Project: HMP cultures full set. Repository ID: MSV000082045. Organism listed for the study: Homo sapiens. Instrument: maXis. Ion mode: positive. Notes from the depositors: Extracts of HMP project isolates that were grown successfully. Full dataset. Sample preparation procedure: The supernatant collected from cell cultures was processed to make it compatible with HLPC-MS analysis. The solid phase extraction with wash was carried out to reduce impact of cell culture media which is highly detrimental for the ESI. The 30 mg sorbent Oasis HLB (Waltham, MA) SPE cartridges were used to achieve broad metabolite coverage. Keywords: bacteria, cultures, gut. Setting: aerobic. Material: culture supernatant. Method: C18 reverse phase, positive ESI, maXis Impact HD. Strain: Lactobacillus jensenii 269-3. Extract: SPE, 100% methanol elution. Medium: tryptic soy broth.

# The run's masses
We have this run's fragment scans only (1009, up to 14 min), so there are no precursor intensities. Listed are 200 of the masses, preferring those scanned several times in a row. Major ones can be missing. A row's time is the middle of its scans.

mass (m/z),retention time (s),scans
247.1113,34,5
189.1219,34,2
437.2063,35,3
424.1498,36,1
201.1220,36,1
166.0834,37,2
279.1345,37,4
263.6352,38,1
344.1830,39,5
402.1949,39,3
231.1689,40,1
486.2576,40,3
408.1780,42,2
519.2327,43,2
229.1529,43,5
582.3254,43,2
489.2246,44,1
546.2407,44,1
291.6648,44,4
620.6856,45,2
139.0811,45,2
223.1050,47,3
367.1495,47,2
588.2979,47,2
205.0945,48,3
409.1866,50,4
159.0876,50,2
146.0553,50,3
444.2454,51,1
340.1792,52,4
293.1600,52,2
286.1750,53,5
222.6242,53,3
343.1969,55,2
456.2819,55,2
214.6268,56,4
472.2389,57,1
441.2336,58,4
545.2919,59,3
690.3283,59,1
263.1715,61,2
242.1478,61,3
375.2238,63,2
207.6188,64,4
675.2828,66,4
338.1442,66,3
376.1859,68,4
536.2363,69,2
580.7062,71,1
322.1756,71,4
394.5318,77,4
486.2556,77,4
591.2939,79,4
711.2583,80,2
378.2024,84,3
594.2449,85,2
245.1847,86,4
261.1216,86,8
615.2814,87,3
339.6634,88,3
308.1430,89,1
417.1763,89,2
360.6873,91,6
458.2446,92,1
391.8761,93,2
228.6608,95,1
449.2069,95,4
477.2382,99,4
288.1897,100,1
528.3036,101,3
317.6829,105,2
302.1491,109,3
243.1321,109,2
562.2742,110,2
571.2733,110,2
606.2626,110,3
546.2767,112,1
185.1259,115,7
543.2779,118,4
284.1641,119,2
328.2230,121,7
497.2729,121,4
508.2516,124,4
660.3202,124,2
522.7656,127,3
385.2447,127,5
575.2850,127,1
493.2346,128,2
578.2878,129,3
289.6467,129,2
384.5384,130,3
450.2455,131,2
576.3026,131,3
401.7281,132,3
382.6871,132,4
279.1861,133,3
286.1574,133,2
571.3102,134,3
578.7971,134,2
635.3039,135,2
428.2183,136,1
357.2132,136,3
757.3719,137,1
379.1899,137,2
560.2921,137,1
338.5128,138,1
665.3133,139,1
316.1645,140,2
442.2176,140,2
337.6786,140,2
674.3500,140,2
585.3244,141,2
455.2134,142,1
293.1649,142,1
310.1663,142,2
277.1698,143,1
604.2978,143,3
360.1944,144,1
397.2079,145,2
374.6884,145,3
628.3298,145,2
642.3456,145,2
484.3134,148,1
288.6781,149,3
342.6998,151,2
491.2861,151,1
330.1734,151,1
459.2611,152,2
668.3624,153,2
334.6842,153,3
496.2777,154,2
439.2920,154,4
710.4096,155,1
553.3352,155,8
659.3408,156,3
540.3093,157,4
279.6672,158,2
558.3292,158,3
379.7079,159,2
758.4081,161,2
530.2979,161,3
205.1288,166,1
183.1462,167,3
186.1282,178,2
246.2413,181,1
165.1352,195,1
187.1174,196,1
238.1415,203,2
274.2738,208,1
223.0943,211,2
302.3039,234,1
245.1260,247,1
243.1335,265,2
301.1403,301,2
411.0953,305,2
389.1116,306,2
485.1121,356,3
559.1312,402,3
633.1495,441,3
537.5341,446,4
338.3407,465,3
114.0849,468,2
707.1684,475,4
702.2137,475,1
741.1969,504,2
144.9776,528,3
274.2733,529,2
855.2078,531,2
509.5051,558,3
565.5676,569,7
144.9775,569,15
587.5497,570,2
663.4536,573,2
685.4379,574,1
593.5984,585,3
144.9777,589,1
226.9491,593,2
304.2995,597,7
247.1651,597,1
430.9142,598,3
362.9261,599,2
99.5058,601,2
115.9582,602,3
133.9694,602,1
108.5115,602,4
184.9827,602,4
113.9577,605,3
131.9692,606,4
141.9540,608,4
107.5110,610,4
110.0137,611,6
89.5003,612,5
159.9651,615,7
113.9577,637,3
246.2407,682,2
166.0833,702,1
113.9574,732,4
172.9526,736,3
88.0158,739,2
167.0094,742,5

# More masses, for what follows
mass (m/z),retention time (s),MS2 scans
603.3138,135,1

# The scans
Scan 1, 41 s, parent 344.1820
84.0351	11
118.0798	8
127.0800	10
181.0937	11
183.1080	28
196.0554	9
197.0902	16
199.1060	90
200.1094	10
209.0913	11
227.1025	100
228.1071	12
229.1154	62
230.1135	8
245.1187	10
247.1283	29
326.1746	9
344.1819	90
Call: Likely formula C15H25N3O6 ([M+H]+, ion C15H26N3O6+). A better scan would help confirm this. Estimated probability 0.91.
Ranked candidates for C15H25N3O6 [M+H]+: NCCCCC(NC(=O)CCC(=O)O)C(=O)N1CCCC1C(=O)O (in silico) 0.06 | NCCCCC(NC(=O)C1CCCN1C(=O)CCC(=O)O)C(=O)O (in silico) 0.04 | not listed 0.90
Annotated peaks: 196.0554 C4H10N3O6+ | 197.0902 C9H13N2O3+ | 199.1060 C9H15N2O3+ | 209.0913 C10H13N2O3+ | 227.1025 C10H15N2O4+ | 230.1135 C9H16N3O4+ | 247.1283 C10H19N2O5+ (C5H7NO lost) | 344.1819 C15H26N3O6+ (precursor)

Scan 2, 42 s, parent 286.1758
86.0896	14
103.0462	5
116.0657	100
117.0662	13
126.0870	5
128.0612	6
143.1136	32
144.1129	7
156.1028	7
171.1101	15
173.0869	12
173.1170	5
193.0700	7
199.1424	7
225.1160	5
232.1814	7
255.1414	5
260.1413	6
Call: Likely formula C13H23N3O4 ([M+H]+, ion C13H24N3O4+). Much of the strong signal is not assigned to this ion.

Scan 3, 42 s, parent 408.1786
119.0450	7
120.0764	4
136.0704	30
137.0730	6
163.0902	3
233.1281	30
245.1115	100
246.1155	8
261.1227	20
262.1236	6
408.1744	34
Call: Likely Tyr-Pro-Glu, NC(Cc1ccc(O)cc1)C(=O)N1CCCC1C(=O)NC(CCC(=O)O)C(=O)O or a close isomer (C19H25N3O7, [M+H]+). Estimated probability 0.74. Class: Polypeptides.
Annotated peaks: 119.0450 C3H7N2O3+ | 136.0704 C3H10N3O3+ | 233.1281 C13H17N2O2+ | 245.1115 C10H17N2O5+ | 261.1227 C14H17N2O3+ | 408.1744 C19H26N3O7+ (precursor)

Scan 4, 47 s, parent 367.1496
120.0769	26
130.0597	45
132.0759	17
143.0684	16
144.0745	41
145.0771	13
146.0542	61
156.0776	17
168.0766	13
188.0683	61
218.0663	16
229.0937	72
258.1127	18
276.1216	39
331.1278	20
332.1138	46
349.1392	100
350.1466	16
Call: Likely 1-beta-D-Glucopyranosyl-L-tryptophan, NC(Cc1cn(C2OC(CO)C(O)C(O)C2O)c2ccccc12)C(=O)O or a close isomer (C17H22N2O7, [M+H]+). Estimated probability 0.74.
Ranked candidates for C17H22N2O7 [M+H]+: 1-beta-D-Glucopyranosyl-L-tryptophan, NC(Cc1cn(C2OC(CO)C(O)C(O)C2O)c2ccccc12)C(=O)O 0.19 | Tryptophan 2-C-mannoside, NC(Cc1c(C2OC(CO)C(O)C(O)C2O)[nH]c2ccccc12)C(=O)O 0.11 | not listed 0.70
Annotated peaks: 168.0766 C9H12O3+• | 218.0663 C8H12NO6+ | 229.0937 C10H15NO5+• | 258.1127 C15H16NO3+ | 276.1216 C15H18NO4+ (C2H5NO3 lost) | 331.1278 C17H19N2O5+ (2 H2O lost) | 332.1138 C17H18NO6+ (H2O + NH3 lost) | 349.1392 C17H21N2O6+ (H2O lost) | 350.1466 C17H22N2O6+•

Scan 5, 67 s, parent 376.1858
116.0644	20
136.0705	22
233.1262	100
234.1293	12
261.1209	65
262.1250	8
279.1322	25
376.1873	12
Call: Likely Pro-Tyr-Pro, O=C(NC(Cc1ccc(O)cc1)C(=O)N1CCCC1C(=O)O)C1CCCN1 or a close isomer (C19H25N3O5, [M+H]+). Estimated probability 0.73.
Annotated peaks: 136.0705 C3H10N3O3+ | 233.1262 C13H17N2O2+ | 261.1209 C14H17N2O3+ | 279.1322 C14H19N2O4+ (C5H7NO lost) | 376.1873 C19H26N3O5+ (precursor)

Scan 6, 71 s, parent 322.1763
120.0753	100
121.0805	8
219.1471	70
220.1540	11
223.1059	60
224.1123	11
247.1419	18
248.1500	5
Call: Likely Val-Phe-Gly, CC(C)C(N)C(=O)NC(Cc1ccccc1)C(=O)NCC(=O)O or a close isomer (C16H23N3O4, [M+H]+). Estimated probability 0.78.
Annotated peaks: 120.0753 C3H10N3O2+ | 219.1471 C13H19N2O+ | 223.1059 C11H15N2O3+ (C5H9NO lost) | 247.1419 C14H19N2O2+ (C2H5NO2 lost)

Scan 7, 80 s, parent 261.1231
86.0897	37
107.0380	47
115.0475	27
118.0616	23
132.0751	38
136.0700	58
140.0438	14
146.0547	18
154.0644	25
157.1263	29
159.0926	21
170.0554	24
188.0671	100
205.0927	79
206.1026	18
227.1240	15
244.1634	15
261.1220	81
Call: Likely formula C14H16N2O3 ([M+H]+, ion C14H17N2O3+). Much of the strong signal is not assigned to this ion.

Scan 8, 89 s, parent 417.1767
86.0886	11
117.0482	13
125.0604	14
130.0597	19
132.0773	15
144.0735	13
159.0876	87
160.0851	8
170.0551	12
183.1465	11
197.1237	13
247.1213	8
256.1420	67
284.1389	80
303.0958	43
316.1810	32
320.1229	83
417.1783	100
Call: Likely O=C(O)CC(NC(=O)C(Cc1c[nH]c2ccccc12)NC(=O)C1CCCN1)C(=O)O or a close isomer (C20H24N4O6, [M+H]+). Estimated probability 0.74.
Annotated peaks: 125.0604 C7H9O2+ | 130.0597 C4H8N3O2+ | 132.0773 C4H10N3O2+ | 159.0876 C5H11N4O2+ | 170.0551 C6H8N3O3+ | 197.1237 C5H17N4O4+ | 247.1213 C17H15N2+ | 256.1420 C15H18N3O+ | 284.1389 C16H18N3O2+ | 303.0958 C15H15N2O5+ | 320.1229 C15H18N3O5+ (C5H7NO lost) | 417.1783 C20H25N4O6+ (precursor)

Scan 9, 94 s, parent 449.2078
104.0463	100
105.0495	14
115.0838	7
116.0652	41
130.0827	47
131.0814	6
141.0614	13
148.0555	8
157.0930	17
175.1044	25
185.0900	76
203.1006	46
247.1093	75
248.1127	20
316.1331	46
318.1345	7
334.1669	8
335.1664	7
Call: Likely formula C18H32N4O7S ([M+H]+, ion C18H33N4O7S+). Estimated probability 0.75.
Ranked candidates for C18H32N4O7S [M+H]+: CSCCC(NC(=O)C(NC(=O)C(N)C(C)O)C(C)O)C(=O)N1CCCC1C(=O)O 0.38 | not listed 0.62
Annotated peaks: 131.0814 C5H11N2O2+ | 203.1006 C8H15N2O4+ | 247.1093 C10H19N2O3S+ | 334.1669 C15H28NO5S+

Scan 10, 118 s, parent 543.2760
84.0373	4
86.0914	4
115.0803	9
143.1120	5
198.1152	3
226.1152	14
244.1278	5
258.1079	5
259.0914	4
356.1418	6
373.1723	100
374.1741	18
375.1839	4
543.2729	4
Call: Likely formula C23H38N6O9 ([M+H]+, ion C23H39N6O9+). Estimated probability 0.94.
Annotated peaks: 244.1278 C10H18N3O4+ | 258.1079 C10H16N3O5+ | 543.2729 C23H39N6O9+ (precursor)

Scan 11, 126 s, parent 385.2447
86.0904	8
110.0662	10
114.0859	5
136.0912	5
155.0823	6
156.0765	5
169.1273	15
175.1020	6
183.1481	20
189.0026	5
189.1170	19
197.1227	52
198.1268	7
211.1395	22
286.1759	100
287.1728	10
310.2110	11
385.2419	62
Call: Likely formula C18H32N4O5 ([M+H]+, ion C18H33N4O5+). Estimated probability 0.94.
Ranked candidates for C18H32N4O5 [M+H]+: CC(C)CC(NC(=O)C1CCCN1C(=O)C(N)C(C)C)C(=O)NCC(=O)O (in silico) 0.07 | CCC(C)C(NC(=O)C1CCCN1C(=O)C(N)C(C)C)C(=O)NCC(=O)O (in silico) 0.04 | not listed 0.89
Annotated peaks: 155.0823 C7H11N2O2+ | 156.0765 C6H10N3O2+ | 183.1481 C10H19N2O+ | 197.1227 C5H17N4O4+ | 211.1395 C6H19N4O4+ | 286.1759 C13H24N3O4+ (C5H9NO lost) | 310.2110 C16H28N3O3+ (C2H5NO2 lost) | 385.2419 C18H33N4O5+ (precursor)

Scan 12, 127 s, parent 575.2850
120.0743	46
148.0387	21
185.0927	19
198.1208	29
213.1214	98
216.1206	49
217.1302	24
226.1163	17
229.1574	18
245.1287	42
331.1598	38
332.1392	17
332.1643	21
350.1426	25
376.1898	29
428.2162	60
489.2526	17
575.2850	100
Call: Tentatively NC(=O)CCC(NC(=O)C1CCCN1C(=O)C1CCCN1C(=O)C(N)Cc1ccccc1)C(=O)NC(CO)C(=O)O or a related isomer (C27H38N6O8, [M+H]+). A better scan would help confirm this. Estimated probability 0.69.
Annotated peaks: 148.0387 C8H6NO2+ | 185.0927 C8H13N2O3+ | 198.1208 C7H14N6O+• | 229.1574 C16H21O+ | 245.1287 C14H17N2O2+ | 331.1598 C13H23N4O6+ | 332.1392 C22H20O3+• | 332.1643 C22H22NO2+ | 376.1898 C24H26NO3+ | 428.2162 C23H30N3O5+ | 575.2850 C27H39N6O8+ (precursor)

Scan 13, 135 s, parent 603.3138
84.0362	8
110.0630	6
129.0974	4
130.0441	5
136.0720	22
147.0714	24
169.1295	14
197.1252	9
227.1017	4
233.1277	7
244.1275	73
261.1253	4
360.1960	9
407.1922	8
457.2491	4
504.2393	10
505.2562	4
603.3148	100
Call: Likely CC(C)C(N)C(=O)N1CCCC1C(=O)NC(Cc1ccc(O)cc1)C(=O)N1CCCC1C(=O)NC(CCC(N)=O)C(=O)O or a close isomer (C29H42N6O8, [M+H]+). Estimated probability 0.73. Class: Polypeptides.
Annotated peaks: 136.0720 C3H10N3O3+ | 197.1252 C5H17N4O4+ | 233.1277 C13H17N2O2+ | 244.1275 C10H18N3O4+ | 360.1960 C24H26NO2+ | 603.3148 C29H43N6O8+ (precursor)

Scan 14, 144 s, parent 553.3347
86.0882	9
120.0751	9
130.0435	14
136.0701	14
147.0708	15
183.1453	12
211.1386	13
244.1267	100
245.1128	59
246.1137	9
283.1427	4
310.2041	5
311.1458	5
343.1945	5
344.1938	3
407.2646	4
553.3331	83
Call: Likely formula C26H44N6O7 ([M+H]+, ion C26H45N6O7+). A better scan would help confirm this. Estimated probability 0.90.
Annotated peaks: 211.1386 C6H19N4O4+ | 553.3331 C26H45N6O7+ (precursor)

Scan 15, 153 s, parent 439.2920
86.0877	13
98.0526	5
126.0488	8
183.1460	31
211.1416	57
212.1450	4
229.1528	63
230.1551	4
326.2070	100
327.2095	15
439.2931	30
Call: Likely formula C22H38N4O5 ([M+H]+, ion C22H39N4O5+). A better scan would help confirm this. Estimated probability 0.93.
Annotated peaks: 229.1528 C11H21N2O3+ | 326.2070 C16H28N3O4+ | 439.2931 C22H39N4O5+ (precursor)

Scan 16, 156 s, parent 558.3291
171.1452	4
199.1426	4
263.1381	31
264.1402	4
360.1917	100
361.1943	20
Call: Likely CC(C)C(N)C(=O)NC(C(=O)N1CCCC1C(=O)N1CCCC1C(=O)NC(Cc1ccccc1)C(=O)O)C(C)C or a close isomer (C29H43N5O6, [M+H]+). Estimated probability 0.78.
Annotated peaks: 263.1381 C14H19N2O3+ | 360.1917 C19H26N3O4+

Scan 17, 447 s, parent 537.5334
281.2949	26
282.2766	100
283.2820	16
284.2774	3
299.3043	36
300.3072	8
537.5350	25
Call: Tentatively N-[2-(hexadecanoylamino)ethyl]hexadecanamide, CCCCCCCCCCCCCCCC(=O)NCCNC(=O)CCCCCCCCCCCCCCC or a related isomer (C34H68N2O2, [M+H]+). Estimated probability 0.68. Class: Fatty Acyls.
Annotated peaks: 281.2949 C18H37N2+ | 282.2766 C18H36NO+ | 299.3043 C18H39N2O+ | 537.5350 C34H69N2O2+ (precursor)

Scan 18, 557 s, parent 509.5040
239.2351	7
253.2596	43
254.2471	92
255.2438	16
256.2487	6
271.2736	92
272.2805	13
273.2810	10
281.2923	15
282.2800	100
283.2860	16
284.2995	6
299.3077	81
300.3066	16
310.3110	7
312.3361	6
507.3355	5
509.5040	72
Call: Likely N-[2-(tetradecanoylamino)ethyl]hexadecanamide, CCCCCCCCCCCCCCCC(=O)NCCNC(=O)CCCCCCCCCCCCC or a close isomer (C32H64N2O2, [M+H]+). Estimated probability 0.75. Class: Fatty Acyls.
Annotated peaks: 239.2351 C16H31O+ | 254.2471 C16H32NO+ | 255.2438 C15H31N2O+ | 271.2736 C16H35N2O+ | 281.2923 C18H37N2+ | 282.2800 C18H36NO+ | 310.3110 C20H40NO+ | 509.5040 C32H65N2O2+ (precursor)

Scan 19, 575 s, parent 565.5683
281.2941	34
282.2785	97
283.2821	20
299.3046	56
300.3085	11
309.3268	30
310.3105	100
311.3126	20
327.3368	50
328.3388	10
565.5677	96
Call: Likely N-[2-(hexadecanoylamino)ethyl]octadecanamide, CCCCCCCCCCCCCCCCCC(=O)NCCNC(=O)CCCCCCCCCCCCCCC or a close isomer (C36H72N2O2, [M+H]+). Estimated probability 0.73.
Annotated peaks: 281.2941 C18H37N2+ | 282.2785 C18H36NO+ | 299.3046 C18H39N2O+ | 309.3268 C20H41N2+ | 310.3105 C20H40NO+ | 327.3368 C20H43N2O+ | 565.5677 C36H73N2O2+ (precursor)

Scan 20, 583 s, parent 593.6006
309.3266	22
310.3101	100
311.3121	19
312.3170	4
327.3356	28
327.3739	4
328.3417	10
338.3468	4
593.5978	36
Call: Likely CCCCCCCCCCCCCCCCCC(=O)NCCNC(=O)CCCCCCCCCCCCCCCCC or a close isomer (C38H76N2O2, [M+H]+). Estimated probability 0.74.
Annotated peaks: 309.3266 C20H41N2+ | 310.3101 C20H40NO+ | 327.3356 C20H43N2O+ | 327.3739 C21H47N2+ | 593.5978 C38H77N2O2+ (precursor)

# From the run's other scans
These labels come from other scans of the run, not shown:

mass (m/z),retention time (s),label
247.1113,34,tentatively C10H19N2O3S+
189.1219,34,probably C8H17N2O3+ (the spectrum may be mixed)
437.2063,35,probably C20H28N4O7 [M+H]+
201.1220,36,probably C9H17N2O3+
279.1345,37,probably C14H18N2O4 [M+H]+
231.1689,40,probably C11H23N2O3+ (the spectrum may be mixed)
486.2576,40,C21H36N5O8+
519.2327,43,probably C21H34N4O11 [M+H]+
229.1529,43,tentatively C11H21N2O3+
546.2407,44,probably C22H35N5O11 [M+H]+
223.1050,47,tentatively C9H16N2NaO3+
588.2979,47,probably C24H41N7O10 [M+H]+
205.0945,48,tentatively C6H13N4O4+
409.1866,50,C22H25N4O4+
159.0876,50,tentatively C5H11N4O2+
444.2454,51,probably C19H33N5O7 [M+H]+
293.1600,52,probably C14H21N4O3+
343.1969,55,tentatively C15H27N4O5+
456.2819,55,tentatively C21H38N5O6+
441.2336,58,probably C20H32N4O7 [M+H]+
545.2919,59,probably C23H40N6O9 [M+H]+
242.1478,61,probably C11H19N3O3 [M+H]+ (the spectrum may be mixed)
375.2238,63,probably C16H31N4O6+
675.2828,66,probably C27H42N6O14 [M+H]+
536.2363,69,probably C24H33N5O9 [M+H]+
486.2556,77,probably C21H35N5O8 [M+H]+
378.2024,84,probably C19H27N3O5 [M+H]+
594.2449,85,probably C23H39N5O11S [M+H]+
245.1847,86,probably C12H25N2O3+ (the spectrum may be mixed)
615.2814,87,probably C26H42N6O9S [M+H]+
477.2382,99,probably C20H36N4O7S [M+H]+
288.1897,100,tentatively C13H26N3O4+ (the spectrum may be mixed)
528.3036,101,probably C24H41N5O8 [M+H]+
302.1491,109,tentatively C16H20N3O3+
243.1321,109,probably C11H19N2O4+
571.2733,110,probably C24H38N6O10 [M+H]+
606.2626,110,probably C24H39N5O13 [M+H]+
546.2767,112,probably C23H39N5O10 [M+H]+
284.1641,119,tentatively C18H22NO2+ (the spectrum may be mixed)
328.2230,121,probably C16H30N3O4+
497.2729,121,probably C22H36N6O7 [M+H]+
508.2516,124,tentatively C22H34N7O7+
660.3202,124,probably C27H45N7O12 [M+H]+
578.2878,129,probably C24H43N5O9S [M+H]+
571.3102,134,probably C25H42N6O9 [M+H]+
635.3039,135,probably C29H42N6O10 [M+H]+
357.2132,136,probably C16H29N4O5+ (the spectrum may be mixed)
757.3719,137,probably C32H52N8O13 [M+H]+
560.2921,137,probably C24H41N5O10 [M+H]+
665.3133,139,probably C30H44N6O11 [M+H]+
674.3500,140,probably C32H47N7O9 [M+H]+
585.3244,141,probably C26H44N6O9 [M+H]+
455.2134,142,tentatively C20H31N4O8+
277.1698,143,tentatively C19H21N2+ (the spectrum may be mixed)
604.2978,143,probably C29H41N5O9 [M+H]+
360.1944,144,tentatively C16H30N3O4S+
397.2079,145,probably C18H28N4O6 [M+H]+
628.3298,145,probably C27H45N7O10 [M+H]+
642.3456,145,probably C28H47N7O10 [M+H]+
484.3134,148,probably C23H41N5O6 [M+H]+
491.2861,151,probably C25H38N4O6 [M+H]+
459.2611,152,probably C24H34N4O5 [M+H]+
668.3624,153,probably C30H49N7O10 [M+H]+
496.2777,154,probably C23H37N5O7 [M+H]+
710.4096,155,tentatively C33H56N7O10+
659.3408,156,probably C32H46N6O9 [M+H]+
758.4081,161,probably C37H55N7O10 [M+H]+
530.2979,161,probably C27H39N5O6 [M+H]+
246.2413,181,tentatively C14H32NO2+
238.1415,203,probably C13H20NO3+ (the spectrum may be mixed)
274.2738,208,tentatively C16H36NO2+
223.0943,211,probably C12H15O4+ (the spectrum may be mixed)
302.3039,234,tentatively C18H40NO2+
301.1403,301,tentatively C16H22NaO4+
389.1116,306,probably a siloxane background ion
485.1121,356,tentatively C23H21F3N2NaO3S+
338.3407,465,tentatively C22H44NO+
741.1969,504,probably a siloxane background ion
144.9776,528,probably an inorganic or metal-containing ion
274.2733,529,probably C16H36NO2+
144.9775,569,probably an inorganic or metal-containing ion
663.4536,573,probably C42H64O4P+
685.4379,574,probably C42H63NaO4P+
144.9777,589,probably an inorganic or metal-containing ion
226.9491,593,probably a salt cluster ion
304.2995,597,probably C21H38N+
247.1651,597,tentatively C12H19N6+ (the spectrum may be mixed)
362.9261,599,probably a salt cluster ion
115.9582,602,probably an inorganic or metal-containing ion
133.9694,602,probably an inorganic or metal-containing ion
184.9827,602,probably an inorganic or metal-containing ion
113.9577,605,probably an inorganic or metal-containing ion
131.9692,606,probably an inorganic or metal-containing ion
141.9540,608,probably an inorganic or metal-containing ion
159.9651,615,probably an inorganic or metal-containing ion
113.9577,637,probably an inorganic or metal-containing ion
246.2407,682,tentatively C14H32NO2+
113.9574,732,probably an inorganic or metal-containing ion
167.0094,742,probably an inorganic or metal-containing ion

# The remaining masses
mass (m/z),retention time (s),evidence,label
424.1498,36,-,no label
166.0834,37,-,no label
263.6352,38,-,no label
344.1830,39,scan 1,probably C15H25N3O6 [M+H]+
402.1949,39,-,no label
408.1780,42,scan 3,"likely Tyr-Pro-Glu or an isomer, C19H25N3O7 [M+H]+"
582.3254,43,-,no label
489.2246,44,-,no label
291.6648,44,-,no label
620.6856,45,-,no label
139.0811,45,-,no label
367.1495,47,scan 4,"likely 1-beta-D-Glucopyranosyl-L-tryptophan or an isomer, C17H22N2O7 [M+H]+"
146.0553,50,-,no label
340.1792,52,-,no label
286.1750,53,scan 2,probably C13H23N3O4 [M+H]+ (the spectrum may be mixed)
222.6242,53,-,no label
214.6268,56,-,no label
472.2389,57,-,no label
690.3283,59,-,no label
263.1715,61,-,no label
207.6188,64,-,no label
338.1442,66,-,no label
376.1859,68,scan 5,"likely Pro-Tyr-Pro or an isomer, C19H25N3O5 [M+H]+"
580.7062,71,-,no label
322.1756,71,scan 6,"likely Val-Phe-Gly or an isomer, C16H23N3O4 [M+H]+"
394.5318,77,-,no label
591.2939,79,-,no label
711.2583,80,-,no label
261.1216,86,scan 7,probably C14H16N2O3 [M+H]+ (the spectrum may be mixed)
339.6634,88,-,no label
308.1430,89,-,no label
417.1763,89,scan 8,"likely O=C(O)CC(NC(=O)C(Cc1c[nH]c2ccccc12)NC(=O)C1CCCN1)C(=O)O or an isomer, C20H24N4O6 [M+H]+"
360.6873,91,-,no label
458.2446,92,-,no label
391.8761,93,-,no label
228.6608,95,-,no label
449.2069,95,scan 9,probably C18H32N4O7S [M+H]+
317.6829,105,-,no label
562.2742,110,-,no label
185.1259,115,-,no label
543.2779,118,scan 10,probably C23H38N6O9 [M+H]+
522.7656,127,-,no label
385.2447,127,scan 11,probably C18H32N4O5 [M+H]+
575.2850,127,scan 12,"tentatively NC(=O)CCC(NC(=O)C1CCCN1C(=O)C1CCCN1C(=O)C(N)Cc1ccccc1)C(=O)NC(CO)C(=O)O or an isomer, C27H38N6O8 [M+H]+"
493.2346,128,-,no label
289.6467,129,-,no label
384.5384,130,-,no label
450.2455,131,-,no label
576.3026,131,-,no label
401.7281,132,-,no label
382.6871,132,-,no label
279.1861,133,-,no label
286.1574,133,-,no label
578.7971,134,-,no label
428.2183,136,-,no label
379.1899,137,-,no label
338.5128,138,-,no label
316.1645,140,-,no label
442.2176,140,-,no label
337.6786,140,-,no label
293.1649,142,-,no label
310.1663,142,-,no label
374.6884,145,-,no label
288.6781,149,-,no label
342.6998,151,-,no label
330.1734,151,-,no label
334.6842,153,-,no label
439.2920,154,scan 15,probably C22H38N4O5 [M+H]+
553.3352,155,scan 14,probably C26H44N6O7 [M+H]+
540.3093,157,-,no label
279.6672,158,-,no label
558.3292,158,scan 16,"likely CC(C)C(N)C(=O)NC(C(=O)N1CCCC1C(=O)N1CCCC1C(=O)NC(Cc1ccccc1)C(=O)O)C(C)C or an isomer, C29H43N5O6 [M+H]+"
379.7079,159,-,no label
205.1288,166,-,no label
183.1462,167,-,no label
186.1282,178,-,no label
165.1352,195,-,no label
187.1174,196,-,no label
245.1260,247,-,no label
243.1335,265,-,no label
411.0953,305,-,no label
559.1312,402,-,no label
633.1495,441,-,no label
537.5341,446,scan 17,"tentatively N-[2-(hexadecanoylamino)ethyl]hexadecanamide or an isomer, C34H68N2O2 [M+H]+, usually a lab contaminant"
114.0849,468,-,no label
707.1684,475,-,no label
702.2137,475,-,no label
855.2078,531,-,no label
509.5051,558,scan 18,"likely N-[2-(tetradecanoylamino)ethyl]hexadecanamide or an isomer, C32H64N2O2 [M+H]+, usually a lab contaminant"
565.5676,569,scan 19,"likely N-[2-(hexadecanoylamino)ethyl]octadecanamide or an isomer, C36H72N2O2 [M+H]+, usually a lab contaminant"
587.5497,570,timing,"probably [M+Na]+ of the molecule that gives 565.5676 (likely N-[2-(hexadecanoylamino)ethyl]octadecanamide or an isomer), usually a lab contaminant"
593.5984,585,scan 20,"likely CCCCCCCCCCCCCCCCCC(=O)NCCNC(=O)CCCCCCCCCCCCCCCCC or an isomer, C38H76N2O2 [M+H]+, usually a lab contaminant"
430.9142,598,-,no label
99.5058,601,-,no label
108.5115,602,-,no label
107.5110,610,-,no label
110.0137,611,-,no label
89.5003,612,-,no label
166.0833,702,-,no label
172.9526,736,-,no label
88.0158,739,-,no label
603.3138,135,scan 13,"likely CC(C)C(N)C(=O)N1CCCC1C(=O)NC(Cc1ccc(O)cc1)C(=O)N1CCCC1C(=O)NC(CCC(N)=O)C(=O)O or an isomer, C29H42N6O8 [M+H]+"

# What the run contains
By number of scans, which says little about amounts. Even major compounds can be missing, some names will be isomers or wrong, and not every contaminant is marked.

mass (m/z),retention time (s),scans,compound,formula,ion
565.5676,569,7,"likely N-[2-(hexadecanoylamino)ethyl]octadecanamide or an isomer, usually a lab contaminant",C36H72N2O2,[M+H]+
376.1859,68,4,likely Pro-Tyr-Pro or an isomer,C19H25N3O5,[M+H]+
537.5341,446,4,"tentatively N-[2-(hexadecanoylamino)ethyl]hexadecanamide or an isomer, usually a lab contaminant",C34H68N2O2,[M+H]+
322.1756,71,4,likely Val-Phe-Gly or an isomer,C16H23N3O4,[M+H]+
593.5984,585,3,"likely CCCCCCCCCCCCCCCCCC(=O)NCCNC(=O)CCCCCCCCCCCCCCCCC or an isomer, usually a lab contaminant",C38H76N2O2,[M+H]+
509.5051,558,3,"likely N-[2-(tetradecanoylamino)ethyl]hexadecanamide or an isomer, usually a lab contaminant",C32H64N2O2,[M+H]+
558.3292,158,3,likely CC(C)C(N)C(=O)NC(C(=O)N1CCCC1C(=O)N1CCCC1C(=O)NC(Cc1ccccc1)C(=O)O)C(C)C or an isomer,C29H43N5O6,[M+H]+
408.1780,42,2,likely Tyr-Pro-Glu or an isomer,C19H25N3O7,[M+H]+
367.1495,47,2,likely 1-beta-D-Glucopyranosyl-L-tryptophan or an isomer,C17H22N2O7,[M+H]+
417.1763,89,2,likely O=C(O)CC(NC(=O)C(Cc1c[nH]c2ccccc12)NC(=O)C1CCCN1)C(=O)O or an isomer,C20H24N4O6,[M+H]+
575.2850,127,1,tentatively NC(=O)CCC(NC(=O)C1CCCN1C(=O)C1CCCN1C(=O)C(N)Cc1ccccc1)C(=O)NC(CO)C(=O)O or an isomer,C27H38N6O8,[M+H]+
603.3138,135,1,likely CC(C)C(N)C(=O)N1CCCC1C(=O)NC(Cc1ccc(O)cc1)C(=O)N1CCCC1C(=O)NC(CCC(N)=O)C(=O)O or an isomer,C29H42N6O8,[M+H]+